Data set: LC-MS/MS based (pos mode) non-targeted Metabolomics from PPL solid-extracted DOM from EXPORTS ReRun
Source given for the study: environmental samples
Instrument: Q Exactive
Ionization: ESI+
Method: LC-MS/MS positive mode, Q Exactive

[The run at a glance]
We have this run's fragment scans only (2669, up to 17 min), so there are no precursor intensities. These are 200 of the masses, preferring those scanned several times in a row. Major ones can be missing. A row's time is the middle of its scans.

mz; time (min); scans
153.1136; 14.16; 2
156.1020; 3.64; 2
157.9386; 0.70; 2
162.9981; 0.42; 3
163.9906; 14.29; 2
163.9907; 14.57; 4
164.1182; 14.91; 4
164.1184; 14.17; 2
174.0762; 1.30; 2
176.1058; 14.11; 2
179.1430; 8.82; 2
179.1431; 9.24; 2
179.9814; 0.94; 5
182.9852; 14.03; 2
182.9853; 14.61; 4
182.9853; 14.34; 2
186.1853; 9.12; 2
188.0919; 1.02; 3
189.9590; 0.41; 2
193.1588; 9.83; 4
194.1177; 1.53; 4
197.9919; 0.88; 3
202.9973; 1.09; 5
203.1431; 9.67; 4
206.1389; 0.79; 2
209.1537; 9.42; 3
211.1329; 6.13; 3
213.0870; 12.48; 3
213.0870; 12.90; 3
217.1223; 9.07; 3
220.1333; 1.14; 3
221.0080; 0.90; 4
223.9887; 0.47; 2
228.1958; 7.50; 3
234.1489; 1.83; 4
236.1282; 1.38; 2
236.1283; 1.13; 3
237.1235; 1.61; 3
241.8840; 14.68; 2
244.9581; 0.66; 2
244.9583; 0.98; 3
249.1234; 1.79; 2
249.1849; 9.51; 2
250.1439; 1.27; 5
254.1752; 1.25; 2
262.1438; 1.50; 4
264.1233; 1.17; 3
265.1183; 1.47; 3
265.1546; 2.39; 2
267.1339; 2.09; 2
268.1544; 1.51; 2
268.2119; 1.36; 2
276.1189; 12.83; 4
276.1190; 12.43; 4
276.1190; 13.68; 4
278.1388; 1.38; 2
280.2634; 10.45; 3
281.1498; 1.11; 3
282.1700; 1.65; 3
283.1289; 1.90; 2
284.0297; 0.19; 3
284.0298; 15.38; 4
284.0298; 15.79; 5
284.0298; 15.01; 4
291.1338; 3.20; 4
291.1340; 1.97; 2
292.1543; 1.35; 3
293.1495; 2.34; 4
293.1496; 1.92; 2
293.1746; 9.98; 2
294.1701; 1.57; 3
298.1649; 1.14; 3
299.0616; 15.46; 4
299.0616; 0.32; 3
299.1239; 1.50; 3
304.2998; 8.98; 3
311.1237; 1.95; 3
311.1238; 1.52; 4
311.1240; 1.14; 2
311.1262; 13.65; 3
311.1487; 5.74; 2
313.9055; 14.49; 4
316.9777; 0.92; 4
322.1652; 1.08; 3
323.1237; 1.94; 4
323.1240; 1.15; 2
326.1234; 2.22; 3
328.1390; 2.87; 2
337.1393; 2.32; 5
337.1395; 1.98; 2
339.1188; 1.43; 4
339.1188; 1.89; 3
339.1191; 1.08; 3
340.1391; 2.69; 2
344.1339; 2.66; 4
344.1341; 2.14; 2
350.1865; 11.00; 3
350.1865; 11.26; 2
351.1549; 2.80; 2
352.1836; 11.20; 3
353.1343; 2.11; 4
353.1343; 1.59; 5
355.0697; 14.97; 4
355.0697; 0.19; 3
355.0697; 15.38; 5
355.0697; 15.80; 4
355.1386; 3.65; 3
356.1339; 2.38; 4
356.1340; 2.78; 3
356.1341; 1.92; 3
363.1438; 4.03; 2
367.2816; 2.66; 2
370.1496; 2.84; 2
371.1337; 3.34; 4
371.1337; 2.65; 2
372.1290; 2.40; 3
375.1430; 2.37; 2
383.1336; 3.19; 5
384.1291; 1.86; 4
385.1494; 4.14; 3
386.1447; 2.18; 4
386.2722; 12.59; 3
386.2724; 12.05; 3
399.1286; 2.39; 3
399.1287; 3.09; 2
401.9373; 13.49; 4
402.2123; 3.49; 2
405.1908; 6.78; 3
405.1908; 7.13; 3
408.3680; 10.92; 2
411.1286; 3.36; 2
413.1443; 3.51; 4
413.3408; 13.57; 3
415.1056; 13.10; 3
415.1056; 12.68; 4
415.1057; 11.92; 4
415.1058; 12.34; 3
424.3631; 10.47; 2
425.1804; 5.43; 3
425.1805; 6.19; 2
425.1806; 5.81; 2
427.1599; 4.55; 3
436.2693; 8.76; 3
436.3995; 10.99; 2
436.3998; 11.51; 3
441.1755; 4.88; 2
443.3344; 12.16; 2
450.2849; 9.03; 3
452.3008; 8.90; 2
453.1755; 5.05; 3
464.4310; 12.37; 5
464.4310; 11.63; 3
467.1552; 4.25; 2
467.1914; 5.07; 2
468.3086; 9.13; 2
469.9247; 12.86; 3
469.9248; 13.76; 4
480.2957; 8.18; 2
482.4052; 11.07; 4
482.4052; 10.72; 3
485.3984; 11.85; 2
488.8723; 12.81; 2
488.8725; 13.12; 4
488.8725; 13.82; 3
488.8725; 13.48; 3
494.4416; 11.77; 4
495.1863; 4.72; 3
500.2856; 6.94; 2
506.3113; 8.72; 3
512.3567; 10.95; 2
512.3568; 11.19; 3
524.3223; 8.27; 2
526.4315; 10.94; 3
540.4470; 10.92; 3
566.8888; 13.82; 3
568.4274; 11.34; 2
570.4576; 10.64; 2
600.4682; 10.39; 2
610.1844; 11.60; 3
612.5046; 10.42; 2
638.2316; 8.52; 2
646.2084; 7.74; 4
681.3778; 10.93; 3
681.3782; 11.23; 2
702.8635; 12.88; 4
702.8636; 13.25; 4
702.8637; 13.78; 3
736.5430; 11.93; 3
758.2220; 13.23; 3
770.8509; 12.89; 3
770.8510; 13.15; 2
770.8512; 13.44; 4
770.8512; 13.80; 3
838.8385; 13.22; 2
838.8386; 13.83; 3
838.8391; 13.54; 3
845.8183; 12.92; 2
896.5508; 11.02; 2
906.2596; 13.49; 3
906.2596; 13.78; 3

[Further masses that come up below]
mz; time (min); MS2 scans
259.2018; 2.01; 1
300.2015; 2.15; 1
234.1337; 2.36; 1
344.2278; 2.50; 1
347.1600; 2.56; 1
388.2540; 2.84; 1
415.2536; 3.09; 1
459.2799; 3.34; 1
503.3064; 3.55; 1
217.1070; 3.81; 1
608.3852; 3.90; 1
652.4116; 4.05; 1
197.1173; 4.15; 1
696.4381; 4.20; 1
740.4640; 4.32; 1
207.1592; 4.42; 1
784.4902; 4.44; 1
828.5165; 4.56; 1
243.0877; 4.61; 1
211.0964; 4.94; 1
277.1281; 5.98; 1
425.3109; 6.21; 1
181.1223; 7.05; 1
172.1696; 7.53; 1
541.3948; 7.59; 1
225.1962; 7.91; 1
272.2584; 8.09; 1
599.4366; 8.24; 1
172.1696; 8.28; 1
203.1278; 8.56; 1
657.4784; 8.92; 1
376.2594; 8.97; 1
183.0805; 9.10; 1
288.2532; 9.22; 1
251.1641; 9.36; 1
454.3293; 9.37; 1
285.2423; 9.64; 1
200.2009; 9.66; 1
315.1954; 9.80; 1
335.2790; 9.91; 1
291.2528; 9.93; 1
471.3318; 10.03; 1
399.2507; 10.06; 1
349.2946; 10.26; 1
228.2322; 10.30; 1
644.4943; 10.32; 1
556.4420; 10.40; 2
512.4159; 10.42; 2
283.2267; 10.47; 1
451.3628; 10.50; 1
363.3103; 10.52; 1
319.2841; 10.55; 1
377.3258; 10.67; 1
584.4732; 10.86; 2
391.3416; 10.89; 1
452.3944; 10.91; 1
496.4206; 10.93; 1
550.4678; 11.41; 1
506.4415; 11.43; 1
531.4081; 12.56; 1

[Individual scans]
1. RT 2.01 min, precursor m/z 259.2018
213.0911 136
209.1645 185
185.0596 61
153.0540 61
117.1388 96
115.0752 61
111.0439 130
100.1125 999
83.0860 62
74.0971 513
[M+H]+ of C13H26N2O3; best candidate, uncertain: 7-(6-aminohexylamino)-7-oxoheptanoic acid, NCCCCCCNC(=O)CCCCCC(=O)O. Estimated probability 0.61. Class: Fatty Acyls.
Structure candidates for C13H26N2O3 [M+H]+, most likely first:
  7-(6-aminohexylamino)-7-oxoheptanoic acid, NCCCCCCNC(=O)CCCCCC(=O)O 0.61
  methyl 6-(6-aminohexylamino)-6-oxohexanoate, COC(=O)CCCCC(=O)NCCCCCCN 0.08
  other 0.31
Fragment ions:
  m/z 209.1645 C12H21N2O+
  m/z 117.1388 C6H17N2+
  m/z 115.0752 C6H11O2+
  m/z 111.0439 C6H7O2+
  m/z 100.1125 C6H14N+
  m/z 83.0860 C6H11+
  m/z 74.0971 C4H12N+

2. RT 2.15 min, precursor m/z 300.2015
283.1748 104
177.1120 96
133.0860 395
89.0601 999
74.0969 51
[M+NH4]+ of C12H26O7: Hexaethylene glycol, OCCOCCOCCOCCOCCOCCO. Estimated probability 0.93. Class: Organooxygen compounds.
Structure candidates for C12H26O7 [M+NH4]+, most likely first:
  Hexaethylene glycol, OCCOCCOCCOCCOCCOCCO 0.93
  other 0.07
Fragment ions:
  m/z 283.1748 C12H27O7+ loss of NH3
  m/z 133.0860 C6H13O3+ (*CCOCCOCCO)
  m/z 89.0601 C4H9O2+ (*CCOCCO)

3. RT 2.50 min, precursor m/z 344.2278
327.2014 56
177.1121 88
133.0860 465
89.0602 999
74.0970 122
[M+NH4]+ of C14H30O8: heptaethylene glycol, OCCOCCOCCOCCOCCOCCOCCO. Estimated probability 0.95. Class: Organooxygen compounds.
Structure candidates for C14H30O8 [M+NH4]+, most likely first:
  heptaethylene glycol, OCCOCCOCCOCCOCCOCCOCCO 0.95
  other 0.05
Fragment ions:
  m/z 327.2014 C14H31O8+ loss of NH3
  m/z 177.1121 C8H17O4+ (*CCOCCOCCOCCO)
  m/z 133.0860 C6H13O3+ (*CCOCCOCCO)
  m/z 89.0602 C4H9O2+ (*CCOCCO)

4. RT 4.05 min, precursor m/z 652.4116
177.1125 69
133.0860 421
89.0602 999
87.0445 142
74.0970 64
[M+NH4]+ of C28H58O15, probably HO-PEG14-OH, OCCOCCOCCOCCOCCOCCOCCOCCOCCOCCOCCOCCOCCOCCO. Estimated probability 0.86. Class: Organooxygen compounds.
Structure candidates for C28H58O15 [M+NH4]+, most likely first:
  HO-PEG14-OH, OCCOCCOCCOCCOCCOCCOCCOCCOCCOCCOCCOCCOCCOCCO 0.86
  other 0.14
Fragment ions:
  m/z 177.1125 C8H17O4+ (*CCOCCOCCOCCO)
  m/z 133.0860 C6H13O3+ (*CCOCCOCCO)
  m/z 89.0602 C4H9O2+ (*CCOCCO)
  m/z 87.0445 C4H7O2+

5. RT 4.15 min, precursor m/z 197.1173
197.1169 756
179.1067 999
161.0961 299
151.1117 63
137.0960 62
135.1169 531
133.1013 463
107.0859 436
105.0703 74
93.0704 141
C11H16O3, seen as [M+H]+. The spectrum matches Loliolide, CC1(C)CC(O)CC2(C)OC(=O)C=C12 (MSI level 2). Class: Organoheterocyclic compounds > Benzofurans.
Fragment ions:
  m/z 197.1169 precursor
  m/z 179.1067 C11H15O2+ loss of H2O
  m/z 161.0961 C11H13O+ loss of 2 H2O
  m/z 151.1117 C10H15O+ loss of CH2O2
  m/z 137.0960 C9H13O+ loss of C2H4O2
  m/z 135.1169 C10H15+ loss of CH2O3
  m/z 133.1013 C10H13+ loss of CH2O2 + H2O
  m/z 107.0859 C8H11+ loss of C3H6O3
  m/z 105.0703 C8H9+ loss of C3H8O3
  m/z 93.0704 C7H9+

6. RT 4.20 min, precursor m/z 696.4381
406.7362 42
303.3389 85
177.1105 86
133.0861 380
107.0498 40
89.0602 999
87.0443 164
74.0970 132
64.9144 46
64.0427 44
[M+NH4]+ of C30H62O16, probably HO-PEG15-OH, OCCOCCOCCOCCOCCOCCOCCOCCOCCOCCOCCOCCOCCOCCOCCO. Estimated probability 0.87. Class: Organooxygen compounds.
Structure candidates for C30H62O16 [M+NH4]+, most likely first:
  HO-PEG15-OH, OCCOCCOCCOCCOCCOCCOCCOCCOCCOCCOCCOCCOCCOCCOCCO 0.87
  other 0.13
Fragment ions:
  m/z 133.0861 C6H13O3+ (*CCOCCOCCO)
  m/z 89.0602 C4H9O2+ (*CCOCCO)
  m/z 87.0443 C4H7O2+

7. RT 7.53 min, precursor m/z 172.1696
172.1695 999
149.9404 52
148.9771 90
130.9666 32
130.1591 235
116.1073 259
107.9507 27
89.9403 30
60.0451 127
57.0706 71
[M+H]+ of C10H21NO; best candidate, uncertain: N,N-Dibutylacetamide, CCCCN(CCCC)C(C)=O. Estimated probability 0.67. Class: Carboxylic acids and derivatives.
Structure candidates for C10H21NO [M+H]+, most likely first:
  N,N-Dibutylacetamide, CCCCN(CCCC)C(C)=O 0.67
  other 0.33
Fragment ions:
  m/z 172.1695 precursor
  m/z 130.1591 C8H20N+ loss of C2H2O
  m/z 116.1073 C6H14NO+ loss of C4H8
  m/z 60.0451 C2H6NO+
  m/z 57.0706 C4H9+

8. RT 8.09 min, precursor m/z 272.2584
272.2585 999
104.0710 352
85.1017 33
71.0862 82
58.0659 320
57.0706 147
[M+H]+ of C16H33NO2; probably 2-(Dodecyldimethylammonio)acetate, CCCCCCCCCCCC[N+](C)(C)CC(=O)[O-] or a near isomer. Estimated probability 0.82. Class: Carboxylic acids and derivatives.
Fragment ions:
  m/z 272.2585 precursor
  m/z 104.0710 C4H10NO2+
  m/z 85.1017 C6H13+
  m/z 71.0862 C5H11+
  m/z 58.0659 C3H8N+
  m/z 57.0706 C4H9+

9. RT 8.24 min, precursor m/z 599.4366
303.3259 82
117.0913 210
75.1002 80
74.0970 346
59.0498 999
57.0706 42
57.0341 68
[M+H]+ of C30H62O11; probably PPG (10), CC(O)COC(C)COC(C)COC(C)COC(C)COC(C)COC(C)COC(C)COC(C)COC(C)CO or a near isomer. Estimated probability 0.84. Class: Organooxygen compounds.
Structure candidates for C30H62O11 [M+H]+, most likely first:
  PPG (10), CC(O)COC(C)COC(C)COC(C)COC(C)COC(C)COC(C)COC(C)COC(C)COC(C)CO 0.45
  CC(O)COC(C)COC(C)COC(C)COC(C)COCC(C)OCC(C)OCC(C)OCC(C)OCC(C)O 0.11
  other 0.44
Fragment ions:
  m/z 117.0913 C6H13O2+
  m/z 59.0498 C3H7O+
  m/z 57.0706 C4H9+
  m/z 57.0341 C3H5O+

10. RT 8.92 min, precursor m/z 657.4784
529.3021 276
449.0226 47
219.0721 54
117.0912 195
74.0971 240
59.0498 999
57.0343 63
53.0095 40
[M+H]+ of C33H68O12: PPG (11), CC(O)COC(C)COC(C)COC(C)COC(C)COC(C)COC(C)COC(C)COC(C)COC(C)COC(C)CO. Estimated probability 0.94. Class: Organooxygen compounds.
Structure candidates for C33H68O12 [M+H]+, most likely first:
  PPG (11), CC(O)COC(C)COC(C)COC(C)COC(C)COC(C)COC(C)COC(C)COC(C)COC(C)COC(C)CO 0.94
  other 0.06
Fragment ions:
  m/z 117.0912 C6H13O2+
  m/z 59.0498 C3H7O+
  m/z 57.0343 C3H5O+

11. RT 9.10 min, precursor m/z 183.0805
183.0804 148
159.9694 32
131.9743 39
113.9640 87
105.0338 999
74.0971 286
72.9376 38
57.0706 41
[M+H]+ of C13H10O: Benzophenone, O=C(c1ccccc1)c1ccccc1. Estimated probability 0.96. Class: Benzene and substituted derivatives.
Structure candidates for C13H10O [M+H]+, most likely first:
  Benzophenone, O=C(c1ccccc1)c1ccccc1 0.96
  other 0.04
Fragment ions:
  m/z 183.0804 precursor
  m/z 105.0338 C7H5O+ benzoyl

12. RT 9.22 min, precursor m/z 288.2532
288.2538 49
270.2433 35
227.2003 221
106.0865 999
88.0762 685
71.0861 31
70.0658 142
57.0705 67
C16H33NO3, seen as [M+H]+. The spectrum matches Lauryl diethanolamide, CCCCCCCCCCCC(=O)N(CCO)CCO (MSI level 2). Chain isomers are possible. Belongs to Fatty Acyls.
Fragment ions:
  m/z 288.2538 precursor
  m/z 270.2433 C16H32NO2+ loss of H2O
  m/z 227.2003 C14H27O2+ loss of C2H7NO
  m/z 106.0865 C4H12NO2+
  m/z 88.0762 C4H10NO+
  m/z 71.0861 C5H11+
  m/z 70.0658 C4H8N+
  m/z 57.0705 C4H9+

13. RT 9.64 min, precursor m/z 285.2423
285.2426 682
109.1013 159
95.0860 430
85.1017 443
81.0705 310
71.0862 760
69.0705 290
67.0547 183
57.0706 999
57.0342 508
A weak lead: MG 14:0, C17H34O4, [M+H-H2O]+. Estimated probability 0.64.
Fragment ions:
  m/z 285.2426 precursor
  m/z 109.1013 C8H13+
  m/z 95.0860 C7H11+
  m/z 85.1017 C6H13+
  m/z 81.0705 C6H9+
  m/z 71.0862 C5H11+
  m/z 69.0705 C5H9+
  m/z 67.0547 C5H7+
  m/z 57.0706 C4H9+
  m/z 57.0342 C3H5O+

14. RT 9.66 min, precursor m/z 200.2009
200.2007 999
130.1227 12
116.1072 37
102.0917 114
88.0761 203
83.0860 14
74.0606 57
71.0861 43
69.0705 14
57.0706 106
[M+H]+ of C12H25NO; probably Dodecanamide, CCCCCCCCCCCC(N)=O or a near isomer. Estimated probability 0.76. Class: Fatty Acyls.
Fragment ions:
  m/z 200.2007 precursor
  m/z 130.1227 C7H16NO+ loss of C5H10
  m/z 116.1072 C6H14NO+ loss of C6H12
  m/z 102.0917 C5H12NO+ loss of C7H14
  m/z 88.0761 C4H10NO+
  m/z 83.0860 C6H11+
  m/z 74.0606 C3H8NO+
  m/z 71.0861 C5H11+
  m/z 69.0705 C5H9+
  m/z 57.0706 C4H9+

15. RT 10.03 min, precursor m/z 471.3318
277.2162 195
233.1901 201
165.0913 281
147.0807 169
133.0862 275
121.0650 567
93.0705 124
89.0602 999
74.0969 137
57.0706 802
[M+H]+ of C26H46O7, probably CC(C)(C)CC(C)(C)c1ccc(OCCOCCOCCOCCOCCOCCO)cc1. Estimated probability 0.76. Class: Benzene and substituted derivatives.
Structure candidates for C26H46O7 [M+H]+, most likely first:
  CC(C)(C)CC(C)(C)c1ccc(OCCOCCOCCOCCOCCOCCO)cc1 0.76
  other 0.24
Fragment ions:
  m/z 277.2162 C18H29O2+ (*CCOCCOc1ccc(C(C)(C)CC(C)(C)C)cc1)
  m/z 233.1901 C16H25O+ (*CCOc1ccc(C(C)(C)CC(C)(C)C)cc1)
  m/z 165.0913 C10H13O2+
  m/z 147.0807 C10H11O+
  m/z 121.0650 C8H9O+
  m/z 93.0705 C7H9+
  m/z 57.0706 C4H9+ (*C(C)(C)C)

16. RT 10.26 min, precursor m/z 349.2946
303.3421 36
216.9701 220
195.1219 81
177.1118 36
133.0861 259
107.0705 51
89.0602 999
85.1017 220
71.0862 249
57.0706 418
[M+H]+ of C19H40O5; probably 2-[2-[2-(2-undecoxyethoxy)ethoxy]ethoxy]ethanol, CCCCCCCCCCCOCCOCCOCCOCCO or a near isomer. Estimated probability 0.70. Class: Organooxygen compounds.
Fragment ions:
  m/z 107.0705 C4H11O3+
  m/z 85.1017 C6H13+
  m/z 71.0862 C5H11+
  m/z 57.0706 C4H9+

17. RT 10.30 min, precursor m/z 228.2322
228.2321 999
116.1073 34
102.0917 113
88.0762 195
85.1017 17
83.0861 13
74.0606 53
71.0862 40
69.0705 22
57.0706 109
Tetradecanamide, CCCCCCCCCCCCCC(N)=O or a close isomer (C14H29NO, [M+H]+). Estimated probability 0.93. Class: Fatty Acyls.
Fragment ions:
  m/z 228.2321 precursor
  m/z 116.1073 C6H14NO+
  m/z 102.0917 C5H12NO+
  m/z 88.0762 C4H10NO+
  m/z 85.1017 C6H13+
  m/z 83.0861 C6H11+
  m/z 74.0606 C3H8NO+
  m/z 71.0862 C5H11+
  m/z 69.0705 C5H9+
  m/z 57.0706 C4H9+

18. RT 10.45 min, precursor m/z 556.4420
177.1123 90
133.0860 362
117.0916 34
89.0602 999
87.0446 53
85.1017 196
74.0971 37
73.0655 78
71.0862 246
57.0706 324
[M+NH4]+ of C28H58O9; probably Octaethylene glycol monododecyl ether, CCCCCCCCCCCCOCCOCCOCCOCCOCCOCCOCCOCCO or a near isomer. Estimated probability 0.74. Class: Organooxygen compounds.
Fragment ions:
  m/z 177.1123 C8H17O4+
  m/z 133.0860 C6H13O3+
  m/z 89.0602 C4H9O2+
  m/z 87.0446 C4H7O2+
  m/z 85.1017 C6H13+
  m/z 73.0655 C4H9O+
  m/z 71.0862 C5H11+
  m/z 57.0706 C4H9+

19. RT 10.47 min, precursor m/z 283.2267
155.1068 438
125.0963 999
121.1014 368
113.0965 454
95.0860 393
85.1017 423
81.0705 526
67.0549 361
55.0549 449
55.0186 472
A weak lead: FA 16:2;O methyl ester, C17H30O3, [M+H]+. Estimated probability 0.60.
Fragment ions:
  m/z 155.1068 C9H15O2+
  m/z 125.0963 C8H13O+
  m/z 121.1014 C9H13+
  m/z 113.0965 C7H13O+
  m/z 95.0860 C7H11+
  m/z 85.1017 C6H13+
  m/z 81.0705 C6H9+
  m/z 67.0549 C5H7+
  m/z 55.0549 C4H7+
  m/z 55.0186 C3H3O+

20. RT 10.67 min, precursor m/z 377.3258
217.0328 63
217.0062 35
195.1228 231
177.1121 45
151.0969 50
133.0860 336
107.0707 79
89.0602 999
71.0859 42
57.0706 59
Tentatively 2-[2-[2-(2-tridecoxyethoxy)ethoxy]ethoxy]ethanol, CCCCCCCCCCCCCOCCOCCOCCOCCO or a related isomer (C21H44O5, [M+H]+). Estimated probability 0.57. Class: Organooxygen compounds.
Fragment ions:
  m/z 195.1228 C8H19O5+
  m/z 151.0969 C6H15O4+
  m/z 107.0707 C4H11O3+
  m/z 71.0859 C5H11+
  m/z 57.0706 C4H9+

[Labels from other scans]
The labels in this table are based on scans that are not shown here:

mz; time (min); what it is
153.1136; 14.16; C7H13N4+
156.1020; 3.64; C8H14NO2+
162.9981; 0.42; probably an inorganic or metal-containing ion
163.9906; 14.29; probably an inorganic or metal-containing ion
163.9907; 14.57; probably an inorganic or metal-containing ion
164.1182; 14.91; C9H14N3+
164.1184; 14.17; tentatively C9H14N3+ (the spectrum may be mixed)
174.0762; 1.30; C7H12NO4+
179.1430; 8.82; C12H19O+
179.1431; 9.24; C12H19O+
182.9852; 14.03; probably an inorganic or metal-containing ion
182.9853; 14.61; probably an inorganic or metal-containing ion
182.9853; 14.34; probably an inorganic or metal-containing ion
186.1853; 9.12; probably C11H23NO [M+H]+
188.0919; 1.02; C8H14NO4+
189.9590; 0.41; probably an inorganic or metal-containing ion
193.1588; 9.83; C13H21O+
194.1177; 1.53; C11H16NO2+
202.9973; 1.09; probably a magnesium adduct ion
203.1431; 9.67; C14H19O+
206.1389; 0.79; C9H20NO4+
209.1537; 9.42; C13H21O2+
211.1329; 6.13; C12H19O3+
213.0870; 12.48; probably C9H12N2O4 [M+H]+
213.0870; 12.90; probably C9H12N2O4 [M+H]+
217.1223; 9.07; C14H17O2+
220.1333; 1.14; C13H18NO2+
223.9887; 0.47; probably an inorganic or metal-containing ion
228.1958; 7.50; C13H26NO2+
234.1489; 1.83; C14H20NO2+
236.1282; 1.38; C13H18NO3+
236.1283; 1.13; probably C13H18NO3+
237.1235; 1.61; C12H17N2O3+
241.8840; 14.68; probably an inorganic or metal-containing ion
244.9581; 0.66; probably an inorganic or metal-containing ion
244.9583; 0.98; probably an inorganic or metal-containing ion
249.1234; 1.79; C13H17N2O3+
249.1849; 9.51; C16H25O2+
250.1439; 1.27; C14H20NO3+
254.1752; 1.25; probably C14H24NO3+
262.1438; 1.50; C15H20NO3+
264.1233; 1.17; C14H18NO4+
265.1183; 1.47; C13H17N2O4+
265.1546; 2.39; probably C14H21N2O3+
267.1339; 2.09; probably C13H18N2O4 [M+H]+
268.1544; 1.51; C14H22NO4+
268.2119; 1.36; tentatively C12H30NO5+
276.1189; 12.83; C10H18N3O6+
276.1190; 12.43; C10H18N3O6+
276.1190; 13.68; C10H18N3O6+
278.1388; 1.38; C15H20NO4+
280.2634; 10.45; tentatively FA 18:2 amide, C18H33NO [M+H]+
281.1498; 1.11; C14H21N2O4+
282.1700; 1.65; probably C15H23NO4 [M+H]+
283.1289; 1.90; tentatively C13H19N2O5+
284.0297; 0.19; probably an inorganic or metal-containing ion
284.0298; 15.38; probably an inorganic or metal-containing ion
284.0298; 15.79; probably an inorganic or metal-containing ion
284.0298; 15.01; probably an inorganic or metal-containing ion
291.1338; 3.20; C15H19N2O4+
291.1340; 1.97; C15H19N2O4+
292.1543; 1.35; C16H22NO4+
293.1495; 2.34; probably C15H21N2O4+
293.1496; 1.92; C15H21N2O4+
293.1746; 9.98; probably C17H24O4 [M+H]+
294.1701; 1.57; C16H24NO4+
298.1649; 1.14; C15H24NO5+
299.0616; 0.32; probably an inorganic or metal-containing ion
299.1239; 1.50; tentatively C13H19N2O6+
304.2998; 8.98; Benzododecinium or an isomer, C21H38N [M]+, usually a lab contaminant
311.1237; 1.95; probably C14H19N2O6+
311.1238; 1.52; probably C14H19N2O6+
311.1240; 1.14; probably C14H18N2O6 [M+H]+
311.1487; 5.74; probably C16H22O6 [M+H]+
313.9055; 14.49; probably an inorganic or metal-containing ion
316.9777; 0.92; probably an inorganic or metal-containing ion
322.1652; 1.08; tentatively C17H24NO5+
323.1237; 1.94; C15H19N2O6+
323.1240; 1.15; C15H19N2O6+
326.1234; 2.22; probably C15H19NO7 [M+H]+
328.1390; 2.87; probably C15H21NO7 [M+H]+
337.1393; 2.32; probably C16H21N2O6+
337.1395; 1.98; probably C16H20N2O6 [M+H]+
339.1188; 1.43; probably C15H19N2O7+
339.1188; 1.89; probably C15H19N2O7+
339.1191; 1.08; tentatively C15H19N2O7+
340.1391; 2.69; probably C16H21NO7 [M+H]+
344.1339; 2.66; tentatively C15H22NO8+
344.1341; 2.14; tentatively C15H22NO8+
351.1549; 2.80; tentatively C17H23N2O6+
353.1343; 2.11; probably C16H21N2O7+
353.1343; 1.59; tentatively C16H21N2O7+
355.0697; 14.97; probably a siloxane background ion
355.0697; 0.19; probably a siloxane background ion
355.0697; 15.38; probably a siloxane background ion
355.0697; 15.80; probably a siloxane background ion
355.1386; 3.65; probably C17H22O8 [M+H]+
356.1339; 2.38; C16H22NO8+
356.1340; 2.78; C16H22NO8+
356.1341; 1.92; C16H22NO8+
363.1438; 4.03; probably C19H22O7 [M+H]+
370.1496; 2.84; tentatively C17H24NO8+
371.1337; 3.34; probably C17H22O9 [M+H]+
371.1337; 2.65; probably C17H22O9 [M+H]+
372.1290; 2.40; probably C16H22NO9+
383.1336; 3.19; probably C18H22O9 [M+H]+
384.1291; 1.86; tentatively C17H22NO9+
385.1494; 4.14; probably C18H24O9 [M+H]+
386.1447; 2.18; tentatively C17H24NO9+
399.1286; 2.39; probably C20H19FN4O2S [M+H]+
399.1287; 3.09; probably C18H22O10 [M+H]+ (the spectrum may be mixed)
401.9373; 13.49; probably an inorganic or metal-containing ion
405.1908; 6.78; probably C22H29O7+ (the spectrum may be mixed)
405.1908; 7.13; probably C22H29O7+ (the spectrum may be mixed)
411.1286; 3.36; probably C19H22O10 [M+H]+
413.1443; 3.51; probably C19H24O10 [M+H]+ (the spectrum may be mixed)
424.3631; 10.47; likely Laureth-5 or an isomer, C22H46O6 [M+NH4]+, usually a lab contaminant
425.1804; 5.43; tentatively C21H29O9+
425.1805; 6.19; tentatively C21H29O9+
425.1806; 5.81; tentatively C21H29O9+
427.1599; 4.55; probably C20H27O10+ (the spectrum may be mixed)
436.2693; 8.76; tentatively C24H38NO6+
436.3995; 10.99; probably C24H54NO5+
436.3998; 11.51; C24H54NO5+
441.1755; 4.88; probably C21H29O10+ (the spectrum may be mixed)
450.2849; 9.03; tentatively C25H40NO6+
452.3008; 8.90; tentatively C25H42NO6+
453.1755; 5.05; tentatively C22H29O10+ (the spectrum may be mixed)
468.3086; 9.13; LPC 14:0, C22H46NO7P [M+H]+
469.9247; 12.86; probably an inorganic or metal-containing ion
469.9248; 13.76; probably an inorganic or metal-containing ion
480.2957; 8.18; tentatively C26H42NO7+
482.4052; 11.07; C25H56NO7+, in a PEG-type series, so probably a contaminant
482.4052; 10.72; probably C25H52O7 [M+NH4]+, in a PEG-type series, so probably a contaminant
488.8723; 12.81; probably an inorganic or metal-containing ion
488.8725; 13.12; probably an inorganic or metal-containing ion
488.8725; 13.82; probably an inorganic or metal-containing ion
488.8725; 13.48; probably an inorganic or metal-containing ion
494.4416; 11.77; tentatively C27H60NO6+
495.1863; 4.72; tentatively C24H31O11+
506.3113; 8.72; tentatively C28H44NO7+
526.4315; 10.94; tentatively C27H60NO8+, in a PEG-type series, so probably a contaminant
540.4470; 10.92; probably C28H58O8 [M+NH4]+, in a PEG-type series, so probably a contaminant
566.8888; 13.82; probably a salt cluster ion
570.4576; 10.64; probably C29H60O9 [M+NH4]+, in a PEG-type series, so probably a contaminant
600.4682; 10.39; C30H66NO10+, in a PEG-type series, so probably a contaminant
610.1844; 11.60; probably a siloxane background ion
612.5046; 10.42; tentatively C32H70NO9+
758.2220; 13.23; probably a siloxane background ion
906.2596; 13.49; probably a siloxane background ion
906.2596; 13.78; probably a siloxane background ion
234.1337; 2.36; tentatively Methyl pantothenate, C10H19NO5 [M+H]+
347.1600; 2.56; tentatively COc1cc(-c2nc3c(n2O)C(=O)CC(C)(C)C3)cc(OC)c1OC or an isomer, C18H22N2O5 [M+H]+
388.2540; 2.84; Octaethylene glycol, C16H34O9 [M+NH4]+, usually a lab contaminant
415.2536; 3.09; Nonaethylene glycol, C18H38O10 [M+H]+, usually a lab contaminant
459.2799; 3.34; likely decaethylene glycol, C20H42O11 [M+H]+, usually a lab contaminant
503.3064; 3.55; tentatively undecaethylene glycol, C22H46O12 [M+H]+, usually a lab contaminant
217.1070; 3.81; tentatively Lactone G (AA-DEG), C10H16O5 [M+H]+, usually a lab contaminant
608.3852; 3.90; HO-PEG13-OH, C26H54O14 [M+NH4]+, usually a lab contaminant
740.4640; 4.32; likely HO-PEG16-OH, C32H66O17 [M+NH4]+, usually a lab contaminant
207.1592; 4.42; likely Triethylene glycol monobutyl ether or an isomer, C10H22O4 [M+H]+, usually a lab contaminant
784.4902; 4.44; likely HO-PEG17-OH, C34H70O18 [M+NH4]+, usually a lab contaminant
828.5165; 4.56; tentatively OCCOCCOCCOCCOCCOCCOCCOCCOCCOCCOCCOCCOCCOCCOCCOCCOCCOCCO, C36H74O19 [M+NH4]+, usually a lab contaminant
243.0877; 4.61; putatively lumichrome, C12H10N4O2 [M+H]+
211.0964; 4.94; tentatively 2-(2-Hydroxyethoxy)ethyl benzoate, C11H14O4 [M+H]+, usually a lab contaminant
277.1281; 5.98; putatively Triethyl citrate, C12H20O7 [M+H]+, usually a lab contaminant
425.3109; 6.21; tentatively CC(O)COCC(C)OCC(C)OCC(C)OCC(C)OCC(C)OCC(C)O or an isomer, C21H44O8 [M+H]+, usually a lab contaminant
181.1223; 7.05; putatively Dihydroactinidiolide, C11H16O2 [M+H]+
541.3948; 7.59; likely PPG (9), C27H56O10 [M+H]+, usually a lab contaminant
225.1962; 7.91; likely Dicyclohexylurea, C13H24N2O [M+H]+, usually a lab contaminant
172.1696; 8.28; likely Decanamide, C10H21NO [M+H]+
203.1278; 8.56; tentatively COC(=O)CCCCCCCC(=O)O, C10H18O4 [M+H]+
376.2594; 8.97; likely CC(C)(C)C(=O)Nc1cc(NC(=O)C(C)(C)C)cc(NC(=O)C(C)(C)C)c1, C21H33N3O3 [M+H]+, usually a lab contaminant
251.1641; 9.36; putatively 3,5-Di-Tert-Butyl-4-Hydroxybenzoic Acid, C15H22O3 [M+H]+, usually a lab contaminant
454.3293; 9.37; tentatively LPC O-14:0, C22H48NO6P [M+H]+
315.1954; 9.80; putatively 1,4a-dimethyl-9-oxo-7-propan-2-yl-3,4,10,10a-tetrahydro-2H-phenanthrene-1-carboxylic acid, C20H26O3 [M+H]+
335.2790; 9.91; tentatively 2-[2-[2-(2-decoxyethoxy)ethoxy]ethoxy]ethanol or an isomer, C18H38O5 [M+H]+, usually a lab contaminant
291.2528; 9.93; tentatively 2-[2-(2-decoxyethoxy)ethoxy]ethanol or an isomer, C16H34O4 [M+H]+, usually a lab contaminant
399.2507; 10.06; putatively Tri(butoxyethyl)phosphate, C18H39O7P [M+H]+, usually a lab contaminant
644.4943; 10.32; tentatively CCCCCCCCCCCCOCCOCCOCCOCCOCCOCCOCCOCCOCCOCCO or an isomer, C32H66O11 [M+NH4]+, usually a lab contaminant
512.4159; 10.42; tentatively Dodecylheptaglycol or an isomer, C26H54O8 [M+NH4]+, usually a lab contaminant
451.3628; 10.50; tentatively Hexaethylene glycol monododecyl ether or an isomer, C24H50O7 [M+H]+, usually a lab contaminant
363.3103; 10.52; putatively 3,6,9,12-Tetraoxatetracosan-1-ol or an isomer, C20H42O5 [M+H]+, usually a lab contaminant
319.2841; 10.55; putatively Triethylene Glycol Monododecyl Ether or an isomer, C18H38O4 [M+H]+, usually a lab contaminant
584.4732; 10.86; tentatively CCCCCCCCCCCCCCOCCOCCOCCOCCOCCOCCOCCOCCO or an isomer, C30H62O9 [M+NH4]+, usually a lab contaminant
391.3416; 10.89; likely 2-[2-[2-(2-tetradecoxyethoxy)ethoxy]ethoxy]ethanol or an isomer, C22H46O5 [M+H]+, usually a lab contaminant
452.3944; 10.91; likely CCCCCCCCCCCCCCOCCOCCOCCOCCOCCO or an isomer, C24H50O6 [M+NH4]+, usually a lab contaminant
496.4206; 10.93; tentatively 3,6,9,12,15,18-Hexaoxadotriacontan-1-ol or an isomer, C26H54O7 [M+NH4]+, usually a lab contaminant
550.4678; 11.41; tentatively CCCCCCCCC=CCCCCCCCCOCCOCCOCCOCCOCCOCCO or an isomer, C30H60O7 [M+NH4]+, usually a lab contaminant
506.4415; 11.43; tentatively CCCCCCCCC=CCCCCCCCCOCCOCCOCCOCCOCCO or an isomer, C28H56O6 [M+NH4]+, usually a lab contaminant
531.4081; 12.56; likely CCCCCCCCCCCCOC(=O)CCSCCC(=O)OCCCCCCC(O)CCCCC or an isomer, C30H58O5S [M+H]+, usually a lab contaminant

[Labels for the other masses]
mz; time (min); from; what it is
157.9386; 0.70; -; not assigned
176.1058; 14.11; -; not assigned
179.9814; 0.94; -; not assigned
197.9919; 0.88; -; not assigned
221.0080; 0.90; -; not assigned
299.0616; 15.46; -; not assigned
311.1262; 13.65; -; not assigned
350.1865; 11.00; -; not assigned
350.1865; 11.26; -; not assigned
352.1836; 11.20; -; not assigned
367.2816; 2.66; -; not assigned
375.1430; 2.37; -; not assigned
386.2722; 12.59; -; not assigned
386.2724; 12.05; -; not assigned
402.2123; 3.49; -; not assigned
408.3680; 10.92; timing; probably [M+NH4]+ of the molecule that gives 391.3416 (C22H46O5), usually a lab contaminant
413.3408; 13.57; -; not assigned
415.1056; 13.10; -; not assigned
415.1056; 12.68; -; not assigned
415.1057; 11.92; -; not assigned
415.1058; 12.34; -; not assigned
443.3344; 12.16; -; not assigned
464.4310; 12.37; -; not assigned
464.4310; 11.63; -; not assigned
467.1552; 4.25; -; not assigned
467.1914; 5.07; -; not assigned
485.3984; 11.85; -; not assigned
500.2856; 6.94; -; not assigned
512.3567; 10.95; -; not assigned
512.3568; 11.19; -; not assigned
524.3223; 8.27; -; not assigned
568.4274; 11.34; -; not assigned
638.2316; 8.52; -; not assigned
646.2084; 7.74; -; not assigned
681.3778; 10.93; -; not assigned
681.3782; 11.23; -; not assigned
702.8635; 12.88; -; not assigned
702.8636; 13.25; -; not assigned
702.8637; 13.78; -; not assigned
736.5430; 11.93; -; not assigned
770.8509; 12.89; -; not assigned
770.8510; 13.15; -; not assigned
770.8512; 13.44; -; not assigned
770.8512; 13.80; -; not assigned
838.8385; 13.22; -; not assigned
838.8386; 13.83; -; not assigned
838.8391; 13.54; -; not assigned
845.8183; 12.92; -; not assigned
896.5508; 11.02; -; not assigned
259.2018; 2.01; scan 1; tentatively 7-(6-aminohexylamino)-7-oxoheptanoic acid, C13H26N2O3 [M+H]+, usually a lab contaminant
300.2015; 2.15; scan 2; Hexaethylene glycol, C12H26O7 [M+NH4]+, usually a lab contaminant
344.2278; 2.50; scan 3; heptaethylene glycol, C14H30O8 [M+NH4]+, usually a lab contaminant
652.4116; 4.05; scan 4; likely HO-PEG14-OH, C28H58O15 [M+NH4]+, usually a lab contaminant
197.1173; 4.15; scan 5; putatively Loliolide, C11H16O3 [M+H]+
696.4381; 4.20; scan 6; likely HO-PEG15-OH, C30H62O16 [M+NH4]+, usually a lab contaminant
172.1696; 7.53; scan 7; tentatively N,N-Dibutylacetamide, C10H21NO [M+H]+, usually a lab contaminant
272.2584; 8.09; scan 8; likely 2-(Dodecyldimethylammonio)acetate or an isomer, C16H33NO2 [M+H]+, usually a lab contaminant
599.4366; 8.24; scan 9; likely PPG (10) or an isomer, C30H62O11 [M+H]+, usually a lab contaminant
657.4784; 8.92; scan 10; PPG (11), C33H68O12 [M+H]+, usually a lab contaminant
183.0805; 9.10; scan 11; Benzophenone, C13H10O [M+H]+, usually a lab contaminant
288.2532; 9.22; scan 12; putatively Lauryl diethanolamide or an isomer, C16H33NO3 [M+H]+, usually a lab contaminant
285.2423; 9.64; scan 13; tentatively MG 14:0, C17H34O4 [M+H-H2O]+
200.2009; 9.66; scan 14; likely Dodecanamide or an isomer, C12H25NO [M+H]+, usually a lab contaminant
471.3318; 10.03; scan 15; likely CC(C)(C)CC(C)(C)c1ccc(OCCOCCOCCOCCOCCOCCO)cc1, C26H46O7 [M+H]+, usually a lab contaminant
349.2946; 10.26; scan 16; likely 2-[2-[2-(2-undecoxyethoxy)ethoxy]ethoxy]ethanol or an isomer, C19H40O5 [M+H]+, usually a lab contaminant
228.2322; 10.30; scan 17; Tetradecanamide or an isomer, C14H29NO [M+H]+, usually a lab contaminant
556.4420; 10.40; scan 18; likely Octaethylene glycol monododecyl ether or an isomer, C28H58O9 [M+NH4]+, usually a lab contaminant
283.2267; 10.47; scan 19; tentatively FA 16:2;O methyl ester, C17H30O3 [M+H]+
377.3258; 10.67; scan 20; tentatively 2-[2-[2-(2-tridecoxyethoxy)ethoxy]ethoxy]ethanol or an isomer, C21H44O5 [M+H]+, usually a lab contaminant

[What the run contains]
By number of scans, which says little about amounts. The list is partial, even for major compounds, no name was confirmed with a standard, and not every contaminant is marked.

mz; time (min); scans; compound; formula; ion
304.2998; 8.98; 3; Benzododecinium or an isomer, usually a lab contaminant; C21H38N; [M]+
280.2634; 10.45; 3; tentatively FA 18:2 amide; C18H33NO; [M+H]+
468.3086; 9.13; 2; LPC 14:0; C22H46NO7P; [M+H]+
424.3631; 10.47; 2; likely Laureth-5 or an isomer, usually a lab contaminant; C22H46O6; [M+NH4]+
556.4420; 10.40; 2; likely Octaethylene glycol monododecyl ether or an isomer, usually a lab contaminant; C28H58O9; [M+NH4]+
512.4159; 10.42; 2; tentatively Dodecylheptaglycol or an isomer, usually a lab contaminant; C26H54O8; [M+NH4]+
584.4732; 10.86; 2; tentatively CCCCCCCCCCCCCCOCCOCCOCCOCCOCCOCCOCCOCCO or an isomer, usually a lab contaminant; C30H62O9; [M+NH4]+
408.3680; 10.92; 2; likely 2-[2-[2-(2-tetradecoxyethoxy)ethoxy]ethoxy]ethanol or an isomer, usually a lab contaminant; C22H46O5; probably [M+NH4]+
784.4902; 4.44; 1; likely HO-PEG17-OH, usually a lab contaminant; C34H70O18; [M+NH4]+
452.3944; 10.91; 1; likely CCCCCCCCCCCCCCOCCOCCOCCOCCOCCO or an isomer, usually a lab contaminant; C24H50O6; [M+NH4]+
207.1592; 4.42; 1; likely Triethylene glycol monobutyl ether or an isomer, usually a lab contaminant; C10H22O4; [M+H]+
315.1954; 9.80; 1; putatively 1,4a-dimethyl-9-oxo-7-propan-2-yl-3,4,10,10a-tetrahydro-2H-phenanthrene-1-carboxylic acid; C20H26O3; [M+H]+
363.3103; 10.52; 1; putatively 3,6,9,12-Tetraoxatetracosan-1-ol or an isomer, usually a lab contaminant; C20H42O5; [M+H]+
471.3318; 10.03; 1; likely CC(C)(C)CC(C)(C)c1ccc(OCCOCCOCCOCCOCCOCCO)cc1, usually a lab contaminant; C26H46O7; [M+H]+
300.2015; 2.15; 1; Hexaethylene glycol, usually a lab contaminant; C12H26O7; [M+NH4]+
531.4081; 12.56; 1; likely CCCCCCCCCCCCOC(=O)CCSCCC(=O)OCCCCCCC(O)CCCCC or an isomer, usually a lab contaminant; C30H58O5S; [M+H]+
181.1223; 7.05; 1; putatively Dihydroactinidiolide; C11H16O2; [M+H]+
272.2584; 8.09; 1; likely 2-(Dodecyldimethylammonio)acetate or an isomer, usually a lab contaminant; C16H33NO2; [M+H]+
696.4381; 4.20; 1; likely HO-PEG15-OH, usually a lab contaminant; C30H62O16; [M+NH4]+
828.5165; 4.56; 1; tentatively OCCOCCOCCOCCOCCOCCOCCOCCOCCOCCOCCOCCOCCOCCOCCOCCOCCOCCO, usually a lab contaminant; C36H74O19; [M+NH4]+
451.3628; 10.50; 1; tentatively Hexaethylene glycol monododecyl ether or an isomer, usually a lab contaminant; C24H50O7; [M+H]+
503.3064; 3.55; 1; tentatively undecaethylene glycol, usually a lab contaminant; C22H46O12; [M+H]+
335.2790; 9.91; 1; tentatively 2-[2-[2-(2-decoxyethoxy)ethoxy]ethoxy]ethanol or an isomer, usually a lab contaminant; C18H38O5; [M+H]+
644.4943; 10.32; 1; tentatively CCCCCCCCCCCCOCCOCCOCCOCCOCCOCCOCCOCCOCCOCCO or an isomer, usually a lab contaminant; C32H66O11; [M+NH4]+
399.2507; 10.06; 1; putatively Tri(butoxyethyl)phosphate, usually a lab contaminant; C18H39O7P; [M+H]+
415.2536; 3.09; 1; Nonaethylene glycol, usually a lab contaminant; C18H38O10; [M+H]+
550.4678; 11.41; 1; tentatively CCCCCCCCC=CCCCCCCCCOCCOCCOCCOCCOCCOCCO or an isomer, usually a lab contaminant; C30H60O7; [M+NH4]+
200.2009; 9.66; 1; likely Dodecanamide or an isomer, usually a lab contaminant; C12H25NO; [M+H]+
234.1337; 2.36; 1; tentatively Methyl pantothenate; C10H19NO5; [M+H]+
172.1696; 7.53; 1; tentatively N,N-Dibutylacetamide, usually a lab contaminant; C10H21NO; [M+H]+
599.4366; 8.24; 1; likely PPG (10) or an isomer, usually a lab contaminant; C30H62O11; [M+H]+
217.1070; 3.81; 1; tentatively Lactone G (AA-DEG), usually a lab contaminant; C10H16O5; [M+H]+
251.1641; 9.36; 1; putatively 3,5-Di-Tert-Butyl-4-Hydroxybenzoic Acid, usually a lab contaminant; C15H22O3; [M+H]+
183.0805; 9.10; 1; Benzophenone, usually a lab contaminant; C13H10O; [M+H]+
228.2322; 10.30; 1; Tetradecanamide or an isomer, usually a lab contaminant; C14H29NO; [M+H]+
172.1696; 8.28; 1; likely Decanamide; C10H21NO; [M+H]+
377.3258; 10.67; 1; tentatively 2-[2-[2-(2-tridecoxyethoxy)ethoxy]ethoxy]ethanol or an isomer, usually a lab contaminant; C21H44O5; [M+H]+
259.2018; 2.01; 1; tentatively 7-(6-aminohexylamino)-7-oxoheptanoic acid, usually a lab contaminant; C13H26N2O3; [M+H]+
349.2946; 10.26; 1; likely 2-[2-[2-(2-undecoxyethoxy)ethoxy]ethoxy]ethanol or an isomer, usually a lab contaminant; C19H40O5; [M+H]+
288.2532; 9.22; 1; putatively Lauryl diethanolamide or an isomer, usually a lab contaminant; C16H33NO3; [M+H]+
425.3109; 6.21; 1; tentatively CC(O)COCC(C)OCC(C)OCC(C)OCC(C)OCC(C)OCC(C)O or an isomer, usually a lab contaminant; C21H44O8; [M+H]+
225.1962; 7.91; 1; likely Dicyclohexylurea, usually a lab contaminant; C13H24N2O; [M+H]+
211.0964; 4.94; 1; tentatively 2-(2-Hydroxyethoxy)ethyl benzoate, usually a lab contaminant; C11H14O4; [M+H]+
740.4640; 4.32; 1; likely HO-PEG16-OH, usually a lab contaminant; C32H66O17; [M+NH4]+
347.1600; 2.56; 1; tentatively COc1cc(-c2nc3c(n2O)C(=O)CC(C)(C)C3)cc(OC)c1OC or an isomer; C18H22N2O5; [M+H]+
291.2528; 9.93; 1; tentatively 2-[2-(2-decoxyethoxy)ethoxy]ethanol or an isomer, usually a lab contaminant; C16H34O4; [M+H]+
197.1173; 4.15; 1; putatively Loliolide; C11H16O3; [M+H]+
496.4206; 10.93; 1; tentatively 3,6,9,12,15,18-Hexaoxadotriacontan-1-ol or an isomer, usually a lab contaminant; C26H54O7; [M+NH4]+
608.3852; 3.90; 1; HO-PEG13-OH, usually a lab contaminant; C26H54O14; [M+NH4]+
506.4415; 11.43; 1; tentatively CCCCCCCCC=CCCCCCCCCOCCOCCOCCOCCOCCO or an isomer, usually a lab contaminant; C28H56O6; [M+NH4]+
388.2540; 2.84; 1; Octaethylene glycol, usually a lab contaminant; C16H34O9; [M+NH4]+
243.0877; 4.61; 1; putatively lumichrome; C12H10N4O2; [M+H]+
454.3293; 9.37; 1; tentatively LPC O-14:0; C22H48NO6P; [M+H]+
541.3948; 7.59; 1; likely PPG (9), usually a lab contaminant; C27H56O10; [M+H]+
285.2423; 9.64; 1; tentatively MG 14:0; C17H34O4; [M+H-H2O]+
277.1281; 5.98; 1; putatively Triethyl citrate, usually a lab contaminant; C12H20O7; [M+H]+
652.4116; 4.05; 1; likely HO-PEG14-OH, usually a lab contaminant; C28H58O15; [M+NH4]+
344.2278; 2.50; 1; heptaethylene glycol, usually a lab contaminant; C14H30O8; [M+NH4]+
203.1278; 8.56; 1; tentatively COC(=O)CCCCCCCC(=O)O; C10H18O4; [M+H]+
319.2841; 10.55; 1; putatively Triethylene Glycol Monododecyl Ether or an isomer, usually a lab contaminant; C18H38O4; [M+H]+
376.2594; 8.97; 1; likely CC(C)(C)C(=O)Nc1cc(NC(=O)C(C)(C)C)cc(NC(=O)C(C)(C)C)c1, usually a lab contaminant; C21H33N3O3; [M+H]+
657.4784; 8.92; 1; PPG (11), usually a lab contaminant; C33H68O12; [M+H]+
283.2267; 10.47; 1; tentatively FA 16:2;O methyl ester; C17H30O3; [M+H]+
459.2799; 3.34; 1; likely decaethylene glycol, usually a lab contaminant; C20H42O11; [M+H]+